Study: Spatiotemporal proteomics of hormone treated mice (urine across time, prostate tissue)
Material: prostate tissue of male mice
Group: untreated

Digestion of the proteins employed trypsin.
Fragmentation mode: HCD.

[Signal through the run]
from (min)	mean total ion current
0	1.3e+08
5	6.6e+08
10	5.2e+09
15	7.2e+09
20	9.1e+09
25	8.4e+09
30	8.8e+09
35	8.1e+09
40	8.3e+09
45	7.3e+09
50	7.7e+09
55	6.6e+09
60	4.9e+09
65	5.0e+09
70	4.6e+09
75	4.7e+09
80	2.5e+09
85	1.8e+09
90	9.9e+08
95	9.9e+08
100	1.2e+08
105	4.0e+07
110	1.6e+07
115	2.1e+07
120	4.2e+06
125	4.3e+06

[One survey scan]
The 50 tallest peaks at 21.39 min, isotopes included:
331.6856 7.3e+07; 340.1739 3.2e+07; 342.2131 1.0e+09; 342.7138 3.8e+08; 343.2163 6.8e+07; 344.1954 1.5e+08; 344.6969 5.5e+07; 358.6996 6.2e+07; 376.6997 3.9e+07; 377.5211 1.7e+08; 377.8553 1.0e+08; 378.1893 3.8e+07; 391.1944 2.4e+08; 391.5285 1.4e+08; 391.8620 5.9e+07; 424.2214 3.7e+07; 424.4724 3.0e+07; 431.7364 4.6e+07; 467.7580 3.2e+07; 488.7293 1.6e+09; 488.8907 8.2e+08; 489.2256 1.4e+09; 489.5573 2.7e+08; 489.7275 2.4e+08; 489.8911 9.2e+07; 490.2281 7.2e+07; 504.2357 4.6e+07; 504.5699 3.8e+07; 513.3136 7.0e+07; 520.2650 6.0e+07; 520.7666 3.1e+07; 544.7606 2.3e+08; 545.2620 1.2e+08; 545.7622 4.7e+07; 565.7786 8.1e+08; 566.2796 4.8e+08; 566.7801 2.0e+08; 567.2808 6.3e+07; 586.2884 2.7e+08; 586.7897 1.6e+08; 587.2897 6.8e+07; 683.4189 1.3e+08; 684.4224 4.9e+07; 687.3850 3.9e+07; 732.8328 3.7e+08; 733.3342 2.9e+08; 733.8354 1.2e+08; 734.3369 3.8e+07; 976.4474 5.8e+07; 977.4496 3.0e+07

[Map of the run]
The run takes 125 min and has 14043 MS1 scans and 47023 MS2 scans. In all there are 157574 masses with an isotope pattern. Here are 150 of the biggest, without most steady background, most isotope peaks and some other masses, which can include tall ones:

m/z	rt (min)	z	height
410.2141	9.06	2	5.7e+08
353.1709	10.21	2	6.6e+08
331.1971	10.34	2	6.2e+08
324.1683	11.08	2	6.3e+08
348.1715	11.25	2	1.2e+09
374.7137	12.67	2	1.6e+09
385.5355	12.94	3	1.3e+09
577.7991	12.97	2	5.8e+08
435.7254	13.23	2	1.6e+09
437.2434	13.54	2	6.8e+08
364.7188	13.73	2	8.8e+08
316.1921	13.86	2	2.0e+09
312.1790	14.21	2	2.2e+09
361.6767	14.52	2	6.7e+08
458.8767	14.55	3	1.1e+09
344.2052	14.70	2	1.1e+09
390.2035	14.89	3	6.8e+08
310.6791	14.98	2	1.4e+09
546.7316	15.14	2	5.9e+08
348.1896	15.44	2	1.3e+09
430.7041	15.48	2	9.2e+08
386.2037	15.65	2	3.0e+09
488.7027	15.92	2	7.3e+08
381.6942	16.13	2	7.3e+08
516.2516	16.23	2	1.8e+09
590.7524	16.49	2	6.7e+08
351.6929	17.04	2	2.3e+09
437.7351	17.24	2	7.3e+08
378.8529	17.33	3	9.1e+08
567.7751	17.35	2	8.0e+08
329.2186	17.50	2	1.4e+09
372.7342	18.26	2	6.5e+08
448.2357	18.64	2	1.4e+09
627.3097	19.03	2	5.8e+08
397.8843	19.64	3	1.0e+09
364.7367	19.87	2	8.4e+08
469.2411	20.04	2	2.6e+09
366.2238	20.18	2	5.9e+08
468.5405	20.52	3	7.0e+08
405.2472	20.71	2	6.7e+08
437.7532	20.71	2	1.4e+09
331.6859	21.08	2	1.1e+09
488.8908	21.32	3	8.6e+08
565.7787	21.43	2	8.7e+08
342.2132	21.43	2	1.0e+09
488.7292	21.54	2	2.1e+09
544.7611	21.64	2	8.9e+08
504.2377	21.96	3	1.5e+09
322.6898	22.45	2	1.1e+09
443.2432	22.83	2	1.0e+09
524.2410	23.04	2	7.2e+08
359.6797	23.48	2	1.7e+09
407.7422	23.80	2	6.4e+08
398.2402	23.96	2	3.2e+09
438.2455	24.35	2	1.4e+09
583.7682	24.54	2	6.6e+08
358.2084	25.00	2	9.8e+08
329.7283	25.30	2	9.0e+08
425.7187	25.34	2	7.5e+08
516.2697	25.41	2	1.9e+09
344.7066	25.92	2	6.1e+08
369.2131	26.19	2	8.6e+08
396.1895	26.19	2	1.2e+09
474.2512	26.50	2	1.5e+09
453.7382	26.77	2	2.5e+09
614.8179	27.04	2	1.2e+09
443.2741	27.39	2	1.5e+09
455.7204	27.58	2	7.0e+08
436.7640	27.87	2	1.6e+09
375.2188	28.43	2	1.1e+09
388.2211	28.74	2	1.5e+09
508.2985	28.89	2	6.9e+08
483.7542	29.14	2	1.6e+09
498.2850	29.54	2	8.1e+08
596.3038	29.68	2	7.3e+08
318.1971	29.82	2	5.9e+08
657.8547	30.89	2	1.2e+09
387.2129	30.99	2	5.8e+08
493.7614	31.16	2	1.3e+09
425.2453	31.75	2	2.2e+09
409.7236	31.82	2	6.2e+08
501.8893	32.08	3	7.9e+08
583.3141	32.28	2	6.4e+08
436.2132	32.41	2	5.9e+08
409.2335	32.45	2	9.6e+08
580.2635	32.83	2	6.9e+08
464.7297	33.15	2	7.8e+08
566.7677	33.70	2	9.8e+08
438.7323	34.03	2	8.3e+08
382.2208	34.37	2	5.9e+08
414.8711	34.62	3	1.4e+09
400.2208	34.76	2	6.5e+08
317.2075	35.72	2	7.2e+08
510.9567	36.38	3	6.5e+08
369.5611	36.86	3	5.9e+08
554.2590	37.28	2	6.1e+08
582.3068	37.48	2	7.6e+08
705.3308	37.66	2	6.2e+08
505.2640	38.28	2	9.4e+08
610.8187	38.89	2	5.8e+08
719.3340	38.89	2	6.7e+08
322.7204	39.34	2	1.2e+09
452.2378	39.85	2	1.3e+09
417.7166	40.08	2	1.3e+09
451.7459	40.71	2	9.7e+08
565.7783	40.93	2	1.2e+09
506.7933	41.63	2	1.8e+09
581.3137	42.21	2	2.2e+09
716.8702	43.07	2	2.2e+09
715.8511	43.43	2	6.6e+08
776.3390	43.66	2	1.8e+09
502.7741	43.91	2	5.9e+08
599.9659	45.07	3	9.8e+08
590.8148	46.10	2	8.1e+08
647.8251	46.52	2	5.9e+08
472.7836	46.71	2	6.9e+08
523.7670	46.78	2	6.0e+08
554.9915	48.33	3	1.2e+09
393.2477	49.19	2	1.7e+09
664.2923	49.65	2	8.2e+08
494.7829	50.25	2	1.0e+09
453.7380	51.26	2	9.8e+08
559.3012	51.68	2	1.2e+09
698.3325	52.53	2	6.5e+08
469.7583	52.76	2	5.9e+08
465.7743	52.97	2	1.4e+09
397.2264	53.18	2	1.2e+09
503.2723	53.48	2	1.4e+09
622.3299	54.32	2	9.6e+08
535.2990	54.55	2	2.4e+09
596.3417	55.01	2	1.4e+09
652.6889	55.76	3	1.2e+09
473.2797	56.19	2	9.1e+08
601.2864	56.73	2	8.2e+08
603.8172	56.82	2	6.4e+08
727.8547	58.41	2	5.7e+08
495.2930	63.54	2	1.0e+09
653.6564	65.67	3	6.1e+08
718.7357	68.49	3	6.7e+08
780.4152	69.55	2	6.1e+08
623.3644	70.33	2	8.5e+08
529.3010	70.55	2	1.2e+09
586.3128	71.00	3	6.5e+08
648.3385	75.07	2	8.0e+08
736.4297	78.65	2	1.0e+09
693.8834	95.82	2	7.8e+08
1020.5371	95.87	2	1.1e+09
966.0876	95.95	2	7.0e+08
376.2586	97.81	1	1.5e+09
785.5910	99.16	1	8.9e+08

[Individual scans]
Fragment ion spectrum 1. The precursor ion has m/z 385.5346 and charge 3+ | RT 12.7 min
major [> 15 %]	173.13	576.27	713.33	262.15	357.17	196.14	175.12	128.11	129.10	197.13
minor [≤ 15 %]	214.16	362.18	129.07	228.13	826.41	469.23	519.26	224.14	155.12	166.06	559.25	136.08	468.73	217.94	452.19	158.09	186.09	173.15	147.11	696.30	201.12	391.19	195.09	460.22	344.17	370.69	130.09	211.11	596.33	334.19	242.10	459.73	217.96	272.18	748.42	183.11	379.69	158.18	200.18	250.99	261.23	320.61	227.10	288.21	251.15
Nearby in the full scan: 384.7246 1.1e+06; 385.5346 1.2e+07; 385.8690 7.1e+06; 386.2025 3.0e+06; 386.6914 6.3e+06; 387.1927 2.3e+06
ID: TVQIHGQESR (confidence 99%)
Source protein: Protein-glutamine gamma-glutamyltransferase 4 (Tgm4, Q8BZH1)
Peak assignments: 175.12 is y1; 262.15 is y2; 391.19 is y3; 519.26 is y4; 576.27 is y5; 713.33 is y6; 357.17 is y6++; 826.41 is y7; 201.12 is b2; 158.09 is y1-NH3; 559.25 is y5-NH3; 696.30 is y6-NH3; 468.73 is y8-H2O++; 469.23 is y8-NH3++; 183.11 is b2-H2O; 173.13 is a2; 186.09 is int GQ; 195.09 is int HG; 228.13 is int VQ; 251.15 is int IH; 452.19 is int HGQE

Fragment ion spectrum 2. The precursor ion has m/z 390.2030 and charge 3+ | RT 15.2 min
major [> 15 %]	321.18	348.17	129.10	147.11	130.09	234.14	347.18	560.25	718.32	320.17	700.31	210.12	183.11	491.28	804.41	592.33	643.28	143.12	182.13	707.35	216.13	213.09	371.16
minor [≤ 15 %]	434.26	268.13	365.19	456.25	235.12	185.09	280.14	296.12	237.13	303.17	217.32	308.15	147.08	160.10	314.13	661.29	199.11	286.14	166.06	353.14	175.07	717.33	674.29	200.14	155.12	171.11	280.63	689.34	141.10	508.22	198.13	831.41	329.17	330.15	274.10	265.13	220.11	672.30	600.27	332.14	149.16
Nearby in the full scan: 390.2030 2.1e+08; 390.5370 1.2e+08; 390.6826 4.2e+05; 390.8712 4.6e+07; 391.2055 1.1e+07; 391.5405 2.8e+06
ID: QVHPDTGISSK (confidence 99%)
Source protein: Histone H2B type 1-C/E/G (H2bc4, Q6ZWY9) (or a close relative)
Peak assignments: 147.11 is y1; 234.14 is y2; 321.18 is y3; 434.26 is y4; 491.28 is y5; 592.33 is y6; 707.35 is y7; 804.41 is y8; 365.19 is b3; 129.10 is y1-H2O; 130.09 is y1-NH3; 216.13 is y2-H2O; 303.17 is y3-H2O; 689.34 is y7-H2O; 210.12 is b2-H2O; 347.18 is b3-H2O; 348.17 is b3-NH3; 560.25 is b5-NH3; 280.14 is b5-H2O++; 280.63 is b5-NH3++; 661.29 is b6-NH3; 717.33 is b7-H2O; 718.32 is b7-NH3; 831.41 is b8-NH3; 200.14 is a2; 143.12 is int GI-CO; 147.08 is int SS-CO; 171.11 is int GI; 175.07 is int SS; 185.09 is int PD-CO; 213.09 is int PD; 235.12 is int HP; 237.13 is int VH; 274.10 is int DTG; 296.12 is int PDT-H2O; 314.13 is int PDT; 371.16 is int PDTG

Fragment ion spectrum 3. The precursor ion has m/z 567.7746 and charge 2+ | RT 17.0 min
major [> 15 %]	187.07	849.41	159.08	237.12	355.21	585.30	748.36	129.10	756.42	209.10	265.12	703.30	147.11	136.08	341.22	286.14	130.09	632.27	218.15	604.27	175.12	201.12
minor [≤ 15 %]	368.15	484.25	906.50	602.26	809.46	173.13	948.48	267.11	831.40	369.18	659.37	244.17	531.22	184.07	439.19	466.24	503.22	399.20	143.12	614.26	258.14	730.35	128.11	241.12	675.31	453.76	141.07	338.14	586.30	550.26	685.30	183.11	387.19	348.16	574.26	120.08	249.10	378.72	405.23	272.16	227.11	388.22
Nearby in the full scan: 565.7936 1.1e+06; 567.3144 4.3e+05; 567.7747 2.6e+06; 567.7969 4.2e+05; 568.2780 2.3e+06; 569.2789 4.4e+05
ID: DAVTYTEHAK (confidence 99%)
Source protein: Histone H4 (H4c1, P62806)
Peak assignments: 147.11 is y1; 218.15 is y2; 355.21 is y3; 484.25 is y4; 585.30 is y5; 748.36 is y6; 849.41 is y7; 948.48 is y8; 187.07 is b2; 286.14 is b3; 387.19 is b4; 129.10 is y1-H2O; 130.09 is y1-NH3; 201.12 is y2-NH3; 466.24 is y4-H2O; 730.35 is y6-H2O; 831.40 is y7-H2O; 369.18 is b4-H2O; 159.08 is a2; 258.14 is a3; 209.10 is int HA; 237.12 is int TY-CO; 249.10 is int EH-H2O; 265.12 is int TY; 267.11 is int EH; 272.16 is int AVT; 338.14 is int EHA; 368.15 is int TEH; 439.19 is int TEHA; 531.22 is int YTEH; 136.08 is immonium Y

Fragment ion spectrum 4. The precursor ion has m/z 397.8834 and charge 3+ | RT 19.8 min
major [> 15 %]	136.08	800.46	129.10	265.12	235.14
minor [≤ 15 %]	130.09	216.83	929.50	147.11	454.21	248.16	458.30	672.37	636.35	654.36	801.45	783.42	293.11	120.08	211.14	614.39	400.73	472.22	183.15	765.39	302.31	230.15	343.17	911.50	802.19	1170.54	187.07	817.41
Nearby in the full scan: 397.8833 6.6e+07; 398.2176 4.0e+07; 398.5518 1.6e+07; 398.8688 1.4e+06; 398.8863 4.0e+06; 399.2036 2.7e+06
ID: VYEGERPLTK (confidence 99%)
Source protein: Endoplasmic reticulum chaperone BiP (Hspa5, P20029)
Peak assignments: 147.11 is y1; 248.16 is y2; 458.30 is y4; 614.39 is y5; 800.46 is y7; 400.73 is y7++; 929.50 is y8; 129.10 is y1-H2O; 130.09 is y1-NH3; 230.15 is y2-H2O; 911.50 is y8-H2O; 235.14 is a2; 183.15 is int PL-CO; 187.07 is int EG; 211.14 is int PL; 265.12 is int YE-CO; 293.11 is int YE; 343.17 is int GER; 472.22 is int EGER; 136.08 is immonium Y

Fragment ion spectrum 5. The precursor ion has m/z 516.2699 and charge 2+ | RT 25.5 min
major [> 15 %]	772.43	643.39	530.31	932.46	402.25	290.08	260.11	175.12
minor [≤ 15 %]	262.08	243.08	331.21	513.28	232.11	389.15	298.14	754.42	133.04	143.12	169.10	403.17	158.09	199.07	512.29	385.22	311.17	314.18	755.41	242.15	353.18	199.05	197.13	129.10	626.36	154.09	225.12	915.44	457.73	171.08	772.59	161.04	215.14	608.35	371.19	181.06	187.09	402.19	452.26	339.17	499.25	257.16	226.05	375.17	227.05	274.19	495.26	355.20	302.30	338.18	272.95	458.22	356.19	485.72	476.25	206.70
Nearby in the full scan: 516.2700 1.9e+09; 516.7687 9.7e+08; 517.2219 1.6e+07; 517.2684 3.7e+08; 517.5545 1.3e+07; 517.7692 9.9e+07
ID: VC[+57.0215]EIQAGVR (confidence 99%)
Source protein: Mucin-2 (Fcgbpl1, E9PVG8)
Peak assignments: 175.12 is y1; 274.19 is y2; 331.21 is y3; 402.25 is y4; 530.31 is y5; 643.39 is y6; 772.43 is y7; 932.46 is y8; 260.11 is b2; 389.15 is b3; 158.09 is y1-NH3; 257.16 is y2-NH3; 314.18 is y3-NH3; 385.22 is y4-NH3; 513.28 is y5-NH3; 626.36 is y6-NH3; 754.42 is y7-H2O; 755.41 is y7-NH3; 915.44 is y8-NH3; 457.73 is y8-H2O++; 458.22 is y8-NH3++; 232.11 is a2; 242.15 is int IQ; 262.08 is int C[+57.0215]E-CO; 290.08 is int C[+57.0215]E; 353.18 is int EIQ-H2O; 371.19 is int EIQ; 403.17 is int C[+57.0215]EI; 133.04 is immonium C(cam)

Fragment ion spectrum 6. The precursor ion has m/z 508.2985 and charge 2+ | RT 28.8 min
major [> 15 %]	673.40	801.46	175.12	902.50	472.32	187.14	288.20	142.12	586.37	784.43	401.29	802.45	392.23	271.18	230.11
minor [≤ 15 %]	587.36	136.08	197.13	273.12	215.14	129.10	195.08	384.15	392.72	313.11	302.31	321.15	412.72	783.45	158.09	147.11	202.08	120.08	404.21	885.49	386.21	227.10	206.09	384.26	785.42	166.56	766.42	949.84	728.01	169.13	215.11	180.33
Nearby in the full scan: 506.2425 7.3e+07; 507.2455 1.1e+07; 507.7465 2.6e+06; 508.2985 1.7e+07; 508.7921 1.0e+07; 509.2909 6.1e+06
ID: ITQSNAILR (confidence 99%)
Source protein: Glutathione S-transferase Mu 1 (Gstm1, P10649) (or a close relative)
Peak assignments: 175.12 is y1; 288.20 is y2; 401.29 is y3; 472.32 is y4; 586.37 is y5; 673.40 is y6; 801.46 is y7; 902.50 is y8; 215.14 is b2; 158.09 is y1-NH3; 271.18 is y2-NH3; 384.26 is y3-NH3; 783.45 is y7-H2O; 784.43 is y7-NH3; 392.23 is y7-H2O++; 392.72 is y7-NH3++; 885.49 is y8-NH3; 197.13 is b2-H2O; 187.14 is a2; 202.08 is int SN; 230.11 is int TQ; 273.12 is int SNA

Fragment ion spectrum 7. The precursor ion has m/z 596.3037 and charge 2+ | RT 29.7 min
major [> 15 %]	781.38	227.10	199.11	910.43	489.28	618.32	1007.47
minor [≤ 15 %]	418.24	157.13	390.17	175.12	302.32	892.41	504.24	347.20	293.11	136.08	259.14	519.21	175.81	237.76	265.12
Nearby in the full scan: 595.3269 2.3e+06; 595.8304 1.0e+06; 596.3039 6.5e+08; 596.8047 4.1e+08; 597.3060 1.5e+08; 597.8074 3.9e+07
ID: LAPEYEAAATR (confidence 99%)
Source protein: Protein disulfide-isomerase A3 (Pdia3, P27773)
Peak assignments: 175.12 is y1; 347.20 is y3; 418.24 is y4; 489.28 is y5; 618.32 is y6; 781.38 is y7; 910.43 is y8; 1007.47 is y9; 504.24 is y9++; 259.14 is y2-NH3; 892.41 is y8-H2O; 157.13 is a2; 199.11 is int PE-CO; 227.10 is int PE; 265.12 is int EY-CO; 293.11 is int EY; 390.17 is int PEY; 519.21 is int PEYE; 136.08 is immonium Y

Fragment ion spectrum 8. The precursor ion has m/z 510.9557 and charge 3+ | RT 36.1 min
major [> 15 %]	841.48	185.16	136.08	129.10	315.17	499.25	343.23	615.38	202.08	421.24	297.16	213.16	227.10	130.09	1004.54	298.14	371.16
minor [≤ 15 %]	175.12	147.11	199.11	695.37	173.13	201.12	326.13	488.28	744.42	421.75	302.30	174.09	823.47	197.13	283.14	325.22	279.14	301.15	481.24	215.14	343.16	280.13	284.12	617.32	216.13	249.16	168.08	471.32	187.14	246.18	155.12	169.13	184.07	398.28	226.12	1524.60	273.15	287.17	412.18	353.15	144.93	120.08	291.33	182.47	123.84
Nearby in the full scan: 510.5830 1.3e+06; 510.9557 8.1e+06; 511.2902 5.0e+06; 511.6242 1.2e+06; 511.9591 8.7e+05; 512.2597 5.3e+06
ID: LVNSLYPEGSKPVK (confidence 99%)
Source protein: Transgelin (Tagln, P37804)
Peak assignments: 147.11 is y1; 246.18 is y2; 343.23 is y3; 471.32 is y4; 615.38 is y6; 744.42 is y7; 841.48 is y8; 421.24 is y8++; 1004.54 is y9; 213.16 is b2; 129.10 is y1-H2O; 130.09 is y1-NH3; 325.22 is y3-H2O; 823.47 is y8-H2O; 185.16 is a2; 169.13 is int PV-CO; 173.13 is int SL-CO; 174.09 is int NS-CO; 184.07 is int NS-H2O; 197.13 is int PV; 199.11 is int PE-CO; 201.12 is int SL; 202.08 is int NS; 216.13 is int SK; 227.10 is int PE; 273.15 is int GSK; 283.14 is int VNS-H2O; 284.12 is int PEG; 297.16 is int NSL-H2O; 301.15 is int VNS; 315.17 is int NSL; 371.16 is int PEGS; 499.25 is int PEGSK; 136.08 is immonium Y

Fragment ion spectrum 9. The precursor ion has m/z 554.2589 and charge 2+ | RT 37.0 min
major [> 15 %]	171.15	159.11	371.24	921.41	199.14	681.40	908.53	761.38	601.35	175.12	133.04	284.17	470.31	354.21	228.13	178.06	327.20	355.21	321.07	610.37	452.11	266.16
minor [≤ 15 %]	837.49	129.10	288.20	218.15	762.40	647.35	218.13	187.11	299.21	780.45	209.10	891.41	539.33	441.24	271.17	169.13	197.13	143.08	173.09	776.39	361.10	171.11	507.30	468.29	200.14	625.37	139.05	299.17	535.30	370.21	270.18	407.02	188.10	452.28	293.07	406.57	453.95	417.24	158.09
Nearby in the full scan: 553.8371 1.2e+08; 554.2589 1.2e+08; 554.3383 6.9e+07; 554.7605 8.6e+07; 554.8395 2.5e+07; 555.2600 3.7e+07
ID: SVC[+57.0215]C[+57.0215]MVPVR (confidence 99%)
Source protein: Beta-defensin 50 (Defb50, Q6TU36)
Peak assignments: 175.12 is y1; 371.24 is y3; 470.31 is y4; 601.35 is y5; 761.38 is y6; 921.41 is y7; 187.11 is b2; 158.09 is y1-NH3; 354.21 is y3-NH3; 159.11 is a2; 452.11 is int C[+57.0215]C[+57.0215]M; 133.04 is immonium C(cam)
Probably mixed in: VVAGVAAALAHK (2+, m/z 553.84): 199.14 is b2; 270.18 is b3; 284.17 is y2; 327.20 is b4; 355.21 is y3; 468.29 is y4; 539.33 is y5; 610.37 is y6; 681.40 is y7; 837.49 is y9; 908.53 is y10

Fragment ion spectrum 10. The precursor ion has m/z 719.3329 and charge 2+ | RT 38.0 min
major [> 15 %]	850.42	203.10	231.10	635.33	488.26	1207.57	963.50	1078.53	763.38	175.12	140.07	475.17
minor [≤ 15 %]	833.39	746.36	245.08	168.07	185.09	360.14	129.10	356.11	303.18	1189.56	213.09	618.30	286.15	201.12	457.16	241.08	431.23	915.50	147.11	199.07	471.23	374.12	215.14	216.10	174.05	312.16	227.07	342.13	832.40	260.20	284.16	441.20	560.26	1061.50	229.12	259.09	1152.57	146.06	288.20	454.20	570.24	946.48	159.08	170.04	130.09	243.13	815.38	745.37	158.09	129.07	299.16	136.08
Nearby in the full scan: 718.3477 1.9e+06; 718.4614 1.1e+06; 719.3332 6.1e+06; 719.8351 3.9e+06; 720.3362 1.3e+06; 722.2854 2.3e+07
ID: TEEDLSQFGQQR (confidence 99%)
Source protein: Semenoclotin (Q62216)
Peak assignments: 175.12 is y1; 303.18 is y2; 431.23 is y3; 488.26 is y4; 635.33 is y5; 763.38 is y6; 850.42 is y7; 963.50 is y8; 1078.53 is y9; 1207.57 is y10; 231.10 is b2; 360.14 is b3; 475.17 is b4; 158.09 is y1-NH3; 286.15 is y2-NH3; 471.23 is y4-NH3; 618.30 is y5-NH3; 746.36 is y6-NH3; 832.40 is y7-H2O; 833.39 is y7-NH3; 946.48 is y8-NH3; 1061.50 is y9-NH3; 1189.56 is y10-H2O; 213.09 is b2-H2O; 342.13 is b3-H2O; 457.16 is b4-H2O; 570.24 is b5-H2O; 203.10 is a2; 201.12 is int LS; 216.10 is int SQ; 227.07 is int ED-H2O; 229.12 is int DL; 241.08 is int EE-H2O; 245.08 is int ED; 259.09 is int EE; 356.11 is int EED-H2O; 374.12 is int EED

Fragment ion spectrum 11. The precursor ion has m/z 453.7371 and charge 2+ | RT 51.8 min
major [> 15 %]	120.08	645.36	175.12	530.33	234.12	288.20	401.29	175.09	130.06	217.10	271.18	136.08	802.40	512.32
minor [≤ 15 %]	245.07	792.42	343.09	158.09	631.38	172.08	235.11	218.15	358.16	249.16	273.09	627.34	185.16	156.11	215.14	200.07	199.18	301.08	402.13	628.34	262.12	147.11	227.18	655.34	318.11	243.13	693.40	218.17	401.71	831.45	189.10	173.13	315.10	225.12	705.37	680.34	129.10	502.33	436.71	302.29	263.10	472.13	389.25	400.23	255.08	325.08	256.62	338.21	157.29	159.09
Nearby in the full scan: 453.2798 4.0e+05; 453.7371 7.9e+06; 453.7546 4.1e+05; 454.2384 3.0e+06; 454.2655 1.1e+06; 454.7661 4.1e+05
ID: NFDEILR (confidence 99%)
Source protein: Peroxiredoxin-6 (Prdx6, O08709)
Peak assignments: 175.12 is y1; 288.20 is y2; 401.29 is y3; 530.33 is y4; 645.36 is y5; 792.42 is y6; 262.12 is b2; 158.09 is y1-NH3; 271.18 is y2-NH3; 512.32 is y4-H2O; 627.34 is y5-H2O; 234.12 is a2; 199.18 is int IL-CO; 215.14 is int EI-CO; 225.12 is int EI-H2O; 227.18 is int IL; 235.11 is int FD-CO; 243.13 is int EI; 263.10 is int FD; 358.16 is int DEI; 120.08 is immonium F

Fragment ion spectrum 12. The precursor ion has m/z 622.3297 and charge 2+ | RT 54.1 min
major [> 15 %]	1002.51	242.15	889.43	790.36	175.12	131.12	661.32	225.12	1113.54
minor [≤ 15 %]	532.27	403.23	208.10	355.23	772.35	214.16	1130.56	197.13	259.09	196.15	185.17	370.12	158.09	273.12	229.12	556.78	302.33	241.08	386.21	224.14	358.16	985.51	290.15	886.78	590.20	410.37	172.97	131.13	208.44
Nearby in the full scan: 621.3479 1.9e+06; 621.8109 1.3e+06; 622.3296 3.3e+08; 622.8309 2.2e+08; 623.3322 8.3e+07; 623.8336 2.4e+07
ID: IQLVEEELDR (confidence 99%)
Source protein: Tropomyosin beta chain (Tpm2, P58774) (or a close relative)
Peak assignments: 175.12 is y1; 290.15 is y2; 403.23 is y3; 532.27 is y4; 661.32 is y5; 790.36 is y6; 889.43 is y7; 1002.51 is y8; 1130.56 is y9; 242.15 is b2; 355.23 is b3; 158.09 is y1-NH3; 273.12 is y2-NH3; 386.21 is y3-NH3; 772.35 is y6-H2O; 1113.54 is y9-NH3; 556.78 is y9-H2O++; 224.14 is b2-H2O; 225.12 is b2-NH3; 214.16 is a2; 229.12 is int VE; 241.08 is int EE-H2O; 259.09 is int EE; 358.16 is int VEE

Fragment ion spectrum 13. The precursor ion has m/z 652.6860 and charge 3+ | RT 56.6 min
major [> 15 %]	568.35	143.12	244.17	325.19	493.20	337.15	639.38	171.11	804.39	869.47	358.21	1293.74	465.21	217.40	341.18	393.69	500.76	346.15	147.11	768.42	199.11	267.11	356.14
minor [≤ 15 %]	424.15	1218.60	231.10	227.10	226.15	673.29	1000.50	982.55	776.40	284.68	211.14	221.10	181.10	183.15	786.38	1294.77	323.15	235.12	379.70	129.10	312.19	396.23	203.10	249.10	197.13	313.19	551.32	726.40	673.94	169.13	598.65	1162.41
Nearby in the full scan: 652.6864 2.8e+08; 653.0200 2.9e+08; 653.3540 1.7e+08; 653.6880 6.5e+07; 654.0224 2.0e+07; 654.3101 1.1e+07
ID: VAPEEHPTLLTEAPLNPK (confidence 99%)
Source protein: Actin, aortic smooth muscle (Acta2, P62737) (or a close relative)
Peak assignments: 147.11 is y1; 244.17 is y2; 358.21 is y3; 568.35 is y5; 284.68 is y5++; 639.38 is y6; 768.42 is y7; 869.47 is y8; 982.55 is y9; 1293.74 is y12; 171.11 is b2; 129.10 is y1-H2O; 226.15 is y2-H2O; 341.18 is y3-NH3; 551.32 is y5-NH3; 323.15 is b6-H2O++; 143.12 is a2; 181.10 is int PT-H2O; 183.15 is int PL-CO; 199.11 is int PT; 203.10 is int TE-CO; 211.14 is int PL; 227.10 is int PE; 231.10 is int TE; 235.12 is int HP; 249.10 is int EH-H2O; 267.11 is int EH; 312.19 is int PTL; 325.19 is int PLN; 356.14 is int PEE; 396.23 is int APLN; 465.21 is int EHPT; 493.20 is int PEEH

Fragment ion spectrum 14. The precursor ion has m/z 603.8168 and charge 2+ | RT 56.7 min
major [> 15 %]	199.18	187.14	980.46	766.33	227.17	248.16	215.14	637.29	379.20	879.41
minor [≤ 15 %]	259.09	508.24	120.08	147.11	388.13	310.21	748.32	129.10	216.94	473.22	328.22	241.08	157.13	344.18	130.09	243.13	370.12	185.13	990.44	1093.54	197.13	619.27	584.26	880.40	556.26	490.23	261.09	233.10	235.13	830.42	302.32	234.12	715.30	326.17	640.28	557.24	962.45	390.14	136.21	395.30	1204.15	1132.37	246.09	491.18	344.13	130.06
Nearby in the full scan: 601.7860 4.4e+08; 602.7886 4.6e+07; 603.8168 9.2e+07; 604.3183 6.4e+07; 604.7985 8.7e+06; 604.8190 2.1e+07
ID: LITLEEEMTK (confidence 99%)
Source protein: Protein disulfide-isomerase (P4hb, P09103)
Peak assignments: 147.11 is y1; 248.16 is y2; 379.20 is y3; 508.24 is y4; 637.29 is y5; 766.33 is y6; 879.41 is y7; 980.46 is y8; 1093.54 is y9; 227.17 is b2; 328.22 is b3; 129.10 is y1-H2O; 130.09 is y1-NH3; 490.23 is y4-H2O; 619.27 is y5-H2O; 748.32 is y6-H2O; 962.45 is y8-H2O; 310.21 is b3-H2O; 199.18 is a2; 187.14 is int IT-CO; 197.13 is int IT-H2O; 215.14 is int IT; 233.10 is int MT; 241.08 is int EE-H2O; 243.13 is int LE; 259.09 is int EE; 261.09 is int EM; 326.17 is int TLE-H2O; 344.18 is int TLE; 370.12 is int EEE-H2O; 388.13 is int EEE; 473.22 is int TLEE; 491.18 is int EEMT

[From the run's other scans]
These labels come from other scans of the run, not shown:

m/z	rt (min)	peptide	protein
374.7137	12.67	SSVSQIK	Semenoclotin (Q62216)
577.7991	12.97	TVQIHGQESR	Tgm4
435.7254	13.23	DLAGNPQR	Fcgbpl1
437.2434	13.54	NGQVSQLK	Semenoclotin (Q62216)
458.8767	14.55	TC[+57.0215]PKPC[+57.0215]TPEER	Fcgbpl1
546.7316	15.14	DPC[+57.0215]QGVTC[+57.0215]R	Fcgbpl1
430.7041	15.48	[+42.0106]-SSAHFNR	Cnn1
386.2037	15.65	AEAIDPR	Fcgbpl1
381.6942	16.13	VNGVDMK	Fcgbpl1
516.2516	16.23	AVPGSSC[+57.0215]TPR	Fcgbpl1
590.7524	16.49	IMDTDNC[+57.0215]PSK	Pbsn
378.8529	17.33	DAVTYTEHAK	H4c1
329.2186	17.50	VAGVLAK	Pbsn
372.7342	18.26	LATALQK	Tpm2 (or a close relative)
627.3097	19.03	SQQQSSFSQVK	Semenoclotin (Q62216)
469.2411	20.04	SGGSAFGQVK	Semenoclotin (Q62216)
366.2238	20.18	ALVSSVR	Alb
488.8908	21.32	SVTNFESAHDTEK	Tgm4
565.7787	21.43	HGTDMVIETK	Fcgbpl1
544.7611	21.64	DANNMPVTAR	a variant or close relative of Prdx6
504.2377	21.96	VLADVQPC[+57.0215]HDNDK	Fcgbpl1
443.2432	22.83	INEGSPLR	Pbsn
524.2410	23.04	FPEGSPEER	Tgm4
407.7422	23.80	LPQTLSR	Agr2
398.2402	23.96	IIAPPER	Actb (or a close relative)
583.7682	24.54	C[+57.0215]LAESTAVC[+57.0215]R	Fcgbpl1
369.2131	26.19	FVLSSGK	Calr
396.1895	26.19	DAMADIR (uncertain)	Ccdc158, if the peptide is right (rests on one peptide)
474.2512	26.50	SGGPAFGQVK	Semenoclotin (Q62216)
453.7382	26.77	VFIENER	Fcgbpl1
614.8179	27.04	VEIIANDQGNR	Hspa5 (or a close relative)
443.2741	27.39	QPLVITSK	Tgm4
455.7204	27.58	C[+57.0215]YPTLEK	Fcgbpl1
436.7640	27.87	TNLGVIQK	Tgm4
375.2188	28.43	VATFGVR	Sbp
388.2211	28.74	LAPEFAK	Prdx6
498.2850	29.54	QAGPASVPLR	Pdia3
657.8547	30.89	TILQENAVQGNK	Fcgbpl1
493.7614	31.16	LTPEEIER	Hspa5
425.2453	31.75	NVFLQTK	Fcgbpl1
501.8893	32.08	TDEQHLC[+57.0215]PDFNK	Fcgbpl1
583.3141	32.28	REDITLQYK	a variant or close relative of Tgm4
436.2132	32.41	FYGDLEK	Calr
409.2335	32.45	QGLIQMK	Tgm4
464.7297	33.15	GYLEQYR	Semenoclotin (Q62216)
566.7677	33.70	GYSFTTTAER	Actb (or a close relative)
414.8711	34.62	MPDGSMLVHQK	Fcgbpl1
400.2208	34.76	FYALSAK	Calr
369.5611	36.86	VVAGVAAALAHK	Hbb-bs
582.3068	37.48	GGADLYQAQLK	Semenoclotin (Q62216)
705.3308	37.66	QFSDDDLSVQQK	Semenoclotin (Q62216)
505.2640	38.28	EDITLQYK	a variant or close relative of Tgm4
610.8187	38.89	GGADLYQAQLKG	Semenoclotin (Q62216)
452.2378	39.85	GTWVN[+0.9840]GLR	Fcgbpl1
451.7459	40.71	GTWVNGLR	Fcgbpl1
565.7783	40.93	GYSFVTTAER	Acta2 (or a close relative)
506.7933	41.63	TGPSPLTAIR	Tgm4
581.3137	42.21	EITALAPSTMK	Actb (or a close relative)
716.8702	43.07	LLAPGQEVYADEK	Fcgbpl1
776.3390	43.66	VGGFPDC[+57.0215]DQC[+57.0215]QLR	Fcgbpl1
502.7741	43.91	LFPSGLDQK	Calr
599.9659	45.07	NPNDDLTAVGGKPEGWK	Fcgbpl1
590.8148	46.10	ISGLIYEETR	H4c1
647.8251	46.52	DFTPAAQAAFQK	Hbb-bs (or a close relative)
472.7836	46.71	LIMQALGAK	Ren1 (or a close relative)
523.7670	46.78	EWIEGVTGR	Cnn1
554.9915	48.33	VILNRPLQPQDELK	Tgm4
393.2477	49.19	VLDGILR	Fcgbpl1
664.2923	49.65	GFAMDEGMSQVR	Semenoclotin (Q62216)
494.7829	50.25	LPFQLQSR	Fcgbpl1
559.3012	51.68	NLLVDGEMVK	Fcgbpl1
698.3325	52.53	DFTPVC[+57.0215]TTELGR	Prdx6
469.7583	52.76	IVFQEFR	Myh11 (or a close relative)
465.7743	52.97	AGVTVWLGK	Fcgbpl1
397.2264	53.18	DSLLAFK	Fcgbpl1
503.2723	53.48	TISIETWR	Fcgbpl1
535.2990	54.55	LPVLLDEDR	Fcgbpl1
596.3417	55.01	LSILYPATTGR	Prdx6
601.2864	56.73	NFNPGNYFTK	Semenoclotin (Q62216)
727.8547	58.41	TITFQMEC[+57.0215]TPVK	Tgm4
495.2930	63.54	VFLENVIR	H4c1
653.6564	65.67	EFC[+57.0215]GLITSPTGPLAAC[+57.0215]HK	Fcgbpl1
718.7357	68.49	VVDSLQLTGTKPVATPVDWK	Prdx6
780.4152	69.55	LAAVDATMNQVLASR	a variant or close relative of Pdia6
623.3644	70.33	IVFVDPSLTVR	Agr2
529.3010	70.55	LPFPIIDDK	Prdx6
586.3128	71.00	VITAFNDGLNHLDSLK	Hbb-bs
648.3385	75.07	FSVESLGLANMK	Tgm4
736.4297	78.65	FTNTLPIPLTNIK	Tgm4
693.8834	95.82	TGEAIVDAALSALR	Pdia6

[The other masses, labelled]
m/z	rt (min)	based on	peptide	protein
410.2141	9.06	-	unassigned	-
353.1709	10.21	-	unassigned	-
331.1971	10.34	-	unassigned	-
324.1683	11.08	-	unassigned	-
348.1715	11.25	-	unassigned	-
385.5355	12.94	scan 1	TVQIHGQESR	Tgm4
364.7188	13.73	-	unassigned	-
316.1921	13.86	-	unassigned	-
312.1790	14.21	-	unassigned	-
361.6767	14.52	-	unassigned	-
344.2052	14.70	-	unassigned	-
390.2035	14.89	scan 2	QVHPDTGISSK	H2bc4 (or a close relative)
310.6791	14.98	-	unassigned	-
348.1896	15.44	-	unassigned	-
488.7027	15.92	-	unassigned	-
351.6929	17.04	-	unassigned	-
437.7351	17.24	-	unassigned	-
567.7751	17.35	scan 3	DAVTYTEHAK	H4c1
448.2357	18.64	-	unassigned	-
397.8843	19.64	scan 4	VYEGERPLTK	Hspa5
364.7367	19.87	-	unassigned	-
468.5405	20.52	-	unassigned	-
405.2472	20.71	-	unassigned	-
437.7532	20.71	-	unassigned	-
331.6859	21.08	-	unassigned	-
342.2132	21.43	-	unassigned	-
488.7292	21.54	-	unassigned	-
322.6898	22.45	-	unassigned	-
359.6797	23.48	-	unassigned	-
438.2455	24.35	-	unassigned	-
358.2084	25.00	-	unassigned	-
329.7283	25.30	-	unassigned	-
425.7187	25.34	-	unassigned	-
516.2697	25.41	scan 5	VC[+57.0215]EIQAGVR	Fcgbpl1
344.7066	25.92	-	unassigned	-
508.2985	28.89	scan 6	ITQSNAILR	Gstm1 (or a close relative)
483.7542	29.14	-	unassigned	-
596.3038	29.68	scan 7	LAPEYEAAATR	Pdia3
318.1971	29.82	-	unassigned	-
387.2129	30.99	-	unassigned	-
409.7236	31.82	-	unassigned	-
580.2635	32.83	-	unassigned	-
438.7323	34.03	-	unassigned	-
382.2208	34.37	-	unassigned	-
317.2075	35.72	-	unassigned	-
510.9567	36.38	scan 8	LVNSLYPEGSKPVK	Tagln
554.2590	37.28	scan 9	SVC[+57.0215]C[+57.0215]MVPVR	Defb50
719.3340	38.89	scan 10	TEEDLSQFGQQR	Semenoclotin (Q62216)
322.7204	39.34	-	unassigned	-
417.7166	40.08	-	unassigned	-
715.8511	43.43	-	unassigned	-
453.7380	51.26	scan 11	NFDEILR	Prdx6
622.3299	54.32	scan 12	IQLVEEELDR	Tpm2 (or a close relative)
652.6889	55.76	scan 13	VAPEEHPTLLTEAPLNPK	Acta2 (or a close relative)
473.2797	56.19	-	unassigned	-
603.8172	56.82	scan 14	LITLEEEMTK	P4hb
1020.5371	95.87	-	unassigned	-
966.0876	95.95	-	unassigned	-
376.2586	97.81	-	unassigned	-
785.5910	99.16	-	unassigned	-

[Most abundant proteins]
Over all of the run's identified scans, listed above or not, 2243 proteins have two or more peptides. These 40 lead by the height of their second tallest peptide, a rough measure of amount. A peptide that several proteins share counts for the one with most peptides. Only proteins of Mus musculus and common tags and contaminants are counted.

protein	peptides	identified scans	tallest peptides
Mucin-2 (Fcgbpl1, E9PVG8)	229	1003	3.0e+09 2.5e+09 2.4e+09
Actin, cytoplasmic 1 (Actb, P60710)	37	198	3.2e+09 2.2e+09 1.1e+09
Protein-glutamine gamma-glutamyltransferase 4 (Tgm4, Q8BZH1)	81	397	1.8e+09 1.6e+09 1.5e+09
Semenoclotin (Q62216)	36	167	2.6e+09 1.6e+09 1.5e+09
Peroxiredoxin-6 (Prdx6, O08709)	28	114	1.5e+09 1.4e+09 1.2e+09
Endoplasmic reticulum chaperone BiP (Hspa5, P20029)	54	241	1.3e+09 1.2e+09 1.0e+09
Actin, aortic smooth muscle (Acta2, P62737) (or a close relative)	22	147	1.2e+09 1.2e+09 5.4e+08
Histone H4 (H4c1, P62806)	11	56	1.0e+09 1.0e+09 9.1e+08
Probasin (Pbsn, O08976)	10	25	1.4e+09 1.0e+09 6.7e+08
Histone H2B type 1-C/E/G (H2bc4, Q6ZWY9) (or a close relative)	10	32	1.3e+09 9.1e+08 6.8e+08
Protein disulfide-isomerase A3 (Pdia3, P27773)	48	119	8.1e+08 7.3e+08 5.0e+08
Transgelin (Tagln, P37804)	24	65	1.1e+09 6.6e+08 6.5e+08
Calreticulin (Calr, P14211)	30	102	8.6e+08 6.5e+08 6.0e+08
Tropomyosin beta chain (Tpm2, P58774)	38	69	9.6e+08 6.5e+08 4.7e+08
Anterior gradient protein 2 homolog (Agr2, O88312)	9	22	8.5e+08 6.4e+08 2.9e+08
Protein disulfide-isomerase A6 (Pdia6, Q922R8)	26	72	7.8e+08 6.1e+08 4.4e+08
Calponin-1 (Cnn1, Q08091)	14	39	9.2e+08 6.0e+08 5.3e+08
Beta-globin (Hbb-bs, A8DUK4)	16	70	6.5e+08 5.9e+08 5.9e+08
Albumin (Alb, P07724)	45	94	5.9e+08 5.2e+08 4.0e+08
Endoplasmin (Hsp90b1, P08113)	41	165	7.3e+08 5.0e+08 4.9e+08
Protein disulfide-isomerase A4 (Pdia4, P08003)	37	102	5.3e+08 4.9e+08 4.3e+08
Histone H1.3 (H1-3, P43277)	15	25	8.3e+08 4.7e+08 4.0e+08
Tropomyosin alpha-1 chain (Tpm1, P58771)	16	24	5.3e+08 4.6e+08 2.9e+08
Hemoglobin subunit alpha (Hba, P01942)	8	24	4.7e+08 4.6e+08 4.0e+08
Histone H3.1 (H3c1, P68433) (or a close relative)	6	18	1.1e+09 4.6e+08 3.6e+08
Prostatic spermine-binding protein (Sbp, P15501)	10	40	1.1e+09 4.5e+08 1.9e+08
Myosin-11 (Myh11, O08638)	134	281	5.9e+08 4.3e+08 3.4e+08
Elongation factor 1-alpha 1 (Eef1a1, P10126)	22	43	7.1e+08 4.3e+08 3.9e+08
Protein disulfide-isomerase (P4hb, P09103)	42	113	6.4e+08 4.1e+08 4.0e+08
Seminal vesicle secretory protein 5 (Svs5, P30933)	6	19	5.1e+08 3.6e+08 2.3e+07
Histone H2AX (H2ax, P27661)	6	15	1.0e+09 3.3e+08 9.3e+07
Desmin (Des, P31001)	34	66	3.3e+08 3.2e+08 2.4e+08
Peptidyl-prolyl cis-trans isomerase B (Ppib, P24369)	12	33	3.5e+08 3.2e+08 2.8e+08
Renin-1 (Ren1, P06281)	12	24	6.9e+08 3.2e+08 1.4e+08
Keratin, type II cytoskeletal 8 (Krt8, P11679)	33	64	3.2e+08 3.1e+08 2.4e+08
Aldo-keto reductase family 1 member B1 (Akr1b1, P45376)	15	29	3.2e+08 3.1e+08 3.0e+08
Vimentin (Vim, P20152)	39	51	2.9e+08 2.9e+08 2.4e+08
ADP/ATP translocase 1 (Slc25a4, P48962)	17	26	3.3e+08 2.9e+08 1.5e+08
Protein S100-A6 (S100a6, P14069)	4	5	4.2e+08 2.8e+08 9.9e+07
TRPM8 channel-associated factor 3 (Tcaf3, Q6QR59)	36	72	3.7e+08 2.7e+08 2.6e+08

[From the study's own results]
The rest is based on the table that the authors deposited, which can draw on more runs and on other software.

**Mouse prostate proteome after eight weeks of hormone pellet treatment versus untreated**

Male mice carried a steroid hormone pellet for eight weeks, which in this model enlarges the prostate and obstructs urine outflow, mimicking benign prostatic hyperplasia. Pooled anterior, ventral and dorsolateral prostate lobes were compared with those of untreated males.

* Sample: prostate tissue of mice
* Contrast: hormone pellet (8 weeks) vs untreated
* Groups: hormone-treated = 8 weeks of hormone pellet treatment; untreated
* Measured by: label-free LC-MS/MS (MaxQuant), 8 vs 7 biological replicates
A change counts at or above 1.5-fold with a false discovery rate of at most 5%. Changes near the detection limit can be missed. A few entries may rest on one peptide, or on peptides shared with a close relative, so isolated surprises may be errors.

Of 3412 proteins compared, 57 were higher and 38 lower in “hormone-treated” than in “untreated”.

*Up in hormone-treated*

| gene | accession | description | fold change |
| --- | --- | --- | --- |
| Ctse | P70269 | Cathepsin E | 39x |
| Memo1 | Q91VH6 | Protein MEMO1 | 16x |
| Cpe | Q00493 | Carboxypeptidase E | 12x |
| Pigr | O70570 | Polymeric immunoglobulin receptor | 11x |
| Psca | P57096 | Prostate stem cell antigen | 10x |
| Mfge8 | P21956 | Lactadherin | 9.7x |
| Aldh1a2 | Q62148 | Retinal dehydrogenase 2 | 7.5x |
| Qsox1 | Q8BND5 | Sulfhydryl oxidase 1 | 7.4x |
| Fuca1 | Q99LJ1 | Tissue alpha-L-fucosidase | 5.4x |
| Afm | O89020 | Afamin | 5.3x |
| Sap18 | O55128 | Histone deacetylase complex subunit SAP18 | 5.1x |
| Cdcp3 | Q8BZE1 | Putative DMBT1-like protein | 5x |
| Cbs | Q91WT9 | Cystathionine beta-synthase | 4.7x |
| Mug1 | P28665 | Murinoglobulin-1 | 4.6x |
| Wfdc3 | Q14AE4 | WAP four-disulfide core domain protein 3 | 4.5x |
| Tkfc | Q8VC30 | Triokinase/FMN cyclase | 4.4x |
| Hexb | P20060 | Beta-hexosaminidase subunit beta | 4.3x |
| Atp6ap1 | Q9R1Q9 | V-type proton ATPase subunit S1 | 4.2x |
| Gsta1 | P13745 | Glutathione S-transferase A1 | 4.1x |
| Gpx3 | P46412 | Glutathione peroxidase 3 | 4x |
| Scin | Q60604 | Scinderin | 3.8x |
| Fabp5 | Q05816 | Fatty acid-binding protein 5 | 3.6x |
| Pfn2 | Q9JJV2 | Profilin-2 | 3.6x |
| Gas6 | Q61592 | Growth arrest-specific protein 6 | 3.4x |
| Spink1 | P09036 | Serine protease inhibitor Kazal-type 1 | 3.2x |
| Ech1 | O35459 | Delta(3,5)-Delta(2,4)-dienoyl-CoA isomerase, mitochondrial | 3.1x |
| Krt7 | Q9DCV7 | Keratin, type II cytoskeletal 7 | 3.1x |
| Ces1c | P23953 | Carboxylesterase 1C | 3x |
| Kng1 | O08677 | Kininogen-1 | 3x |
| Gc | P21614 | Vitamin D-binding protein | 3x |
| Fam3c | Q91VU0 | Protein FAM3C | 3x |
| Gsn | P13020 | Gelsolin | 2.9x |
| Anpep | P97449 | Aminopeptidase N | 2.7x |
| Gsr | P47791 | Glutathione reductase, mitochondrial | 2.6x |
| Apoh | Q01339 | Beta-2-glycoprotein 1 | 2.6x |
| Ctsb | P10605 | Cathepsin B | 2.5x |
| Prom2 | Q3UUY6 | Prominin-2 | 2.5x |
| Me1 | P06801 | NADP-dependent malic enzyme | 2.4x |
| Cryz | P47199 | Quinone oxidoreductase | 2.3x |
| Ggt1 | Q60928 | Glutathione hydrolase 1 proenzyme | 2.3x |
| Gaa | P70699 | Lysosomal alpha-glucosidase | 2.3x |
| Sbp | P15501 | Prostatic spermine-binding protein | 2.3x |
| Nisch | Q80TM9 | Nischarin | 2.2x |
| Hprt1 | P00493 | Hypoxanthine-guanine phosphoribosyltransferase | 2.2x |
| Fasn | P19096 | Fatty acid synthase | 2.1x |
| Prom1 | O54990 | Prominin-1 | 2x |
| Gng12 | Q9DAS9 | Guanine nucleotide-binding protein G(I)/G(S)/G(O) subunit gamma-12 | 2x |
| Nucb2 | P81117 | Nucleobindin-2 | 2x |
| Glul | P15105 | Glutamine synthetase | 2x |
| Pdcd4 | Q61823 | Programmed cell death protein 4 | 1.9x |
| Msn | P26041 | Moesin | 1.9x |
| Alb | P07724 | Albumin | 1.9x |
| Acad8 | Q9D7B6 | Isobutyryl-CoA dehydrogenase, mitochondrial | 1.8x |
| Pgls | Q9CQ60 | 6-phosphogluconolactonase | 1.7x |
| Prdx4 | O08807 | Peroxiredoxin-4 | 1.7x |
| Pycr3 | Q9DCC4 | Pyrroline-5-carboxylate reductase 3 | 1.5x |

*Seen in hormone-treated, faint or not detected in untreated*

| gene name | accession | name | replicates detected |
| --- | --- | --- | --- |
| Ncald | Q91X97 | Neurocalcin-delta | 7/8 |

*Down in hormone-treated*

| gene name | protein id | protein name | fold change |
| --- | --- | --- | --- |
| Ren1 | P06281 | Renin-1 | 12x |
| C1s2 | Q8CFG8 | Complement C1s-1 subcomponent | 11x |
| Clic5 | Q8BXK9 | Chloride intracellular channel protein 5 | 9.8x |
| C1rb | Q8CFG9 | Complement C1r-B subcomponent | 8.3x |
| Pnliprp1 | Q5BKQ4 | Inactive pancreatic lipase-related protein 1 | 7.8x |
| Ctsc | P97821 | Dipeptidyl peptidase 1 | 7.5x |
| Aldh1l2 | Q8K009 | Mitochondrial 10-formyltetrahydrofolate dehydrogenase | 6.8x |
| Serpinb1a | Q9D154 | Leukocyte elastase inhibitor A | 5x |
| Serpina1e | Q00898 | Alpha-1-antitrypsin 1-5 | 4.7x |
| Selenof | Q9ERR7 | Selenoprotein F | 3.7x |
| Ndufa5 | Q9CPP6 | NADH dehydrogenase [ubiquinone] 1 alpha subcomplex subunit 5 | 3.3x |
| Mapre2 | Q8R001 | Microtubule-associated protein RP/EB family member 2 | 3.3x |
| Ca2 | P00920 | Carbonic anhydrase 2 | 3.3x |
| Prodh | Q9WU79 | Proline dehydrogenase 1, mitochondrial | 3.2x |
| Gpt2 | Q8BGT5 | Alanine aminotransferase 2 | 3.1x |
| Ptgs1 | P22437 | Prostaglandin G/H synthase 1 | 3.1x |
| Sardh | Q99LB7 | Sarcosine dehydrogenase, mitochondrial | 3x |
| Tst | P52196 | Thiosulfate sulfurtransferase | 2.7x |
| Alcam | Q61490 | CD166 antigen | 2.5x |
| Prkca | P20444 | Protein kinase C alpha type | 2.3x |
| Dnaja4 | Q9JMC3 | DnaJ homolog subfamily A member 4 | 2.3x |
| Atp12a | Q9Z1W8 | Potassium-transporting ATPase alpha chain 2 | 2.3x |
| Cutc | Q9D8X1 | Copper homeostasis protein cutC homolog | 2.3x |
| Czib | Q8BHG2 | CXXC motif containing zinc binding protein | 2.2x |
| Gsdma | Q9EST1 | Gasdermin-A | 2.2x |
| Pgm2l1 | Q8CAA7 | Glucose 1,6-bisphosphate synthase | 2.2x |
| Cox6b1 | P56391 | Cytochrome c oxidase subunit 6B1 | 2.1x |
| Ppt1 | O88531 | Palmitoyl-protein thioesterase 1 | 1.9x |
| Aldh18a1 | Q9Z110 | Delta-1-pyrroline-5-carboxylate synthase | 1.9x |
| Slc3a2 | P10852 | Amino acid transporter heavy chain SLC3A2 | 1.9x |
| Ckap4 | Q8BMK4 | Cytoskeleton-associated protein 4 | 1.8x |
| Ddrgk1 | Q80WW9 | DDRGK domain-containing protein 1 | 1.8x |
| Ddx6 | P54823 | Probable ATP-dependent RNA helicase DDX6 | 1.8x |
| Erap1 | Q9EQH2 | Endoplasmic reticulum aminopeptidase 1 | 1.6x |
| Hyou1 | Q9JKR6 | Hypoxia up-regulated protein 1 | 1.6x |
| Uggt1 | Q6P5E4 | UDP-glucose:glycoprotein glucosyltransferase 1 | 1.6x |
| Pdia4 | P08003 | Protein disulfide-isomerase A4 | 1.5x |
| Aldh2 | P47738 | Aldehyde dehydrogenase, mitochondrial | 1.5x |

Cathepsin E, polymeric immunoglobulin receptor and prostate stem cell antigen rise strongly. Oxidative-stress-related proteins such as sulfhydryl oxidase 1, glutathione peroxidase 3 and glutathione S-transferase A1 are also up. Renin-1 and the complement proteases C1s and C1r are among the largest decreases.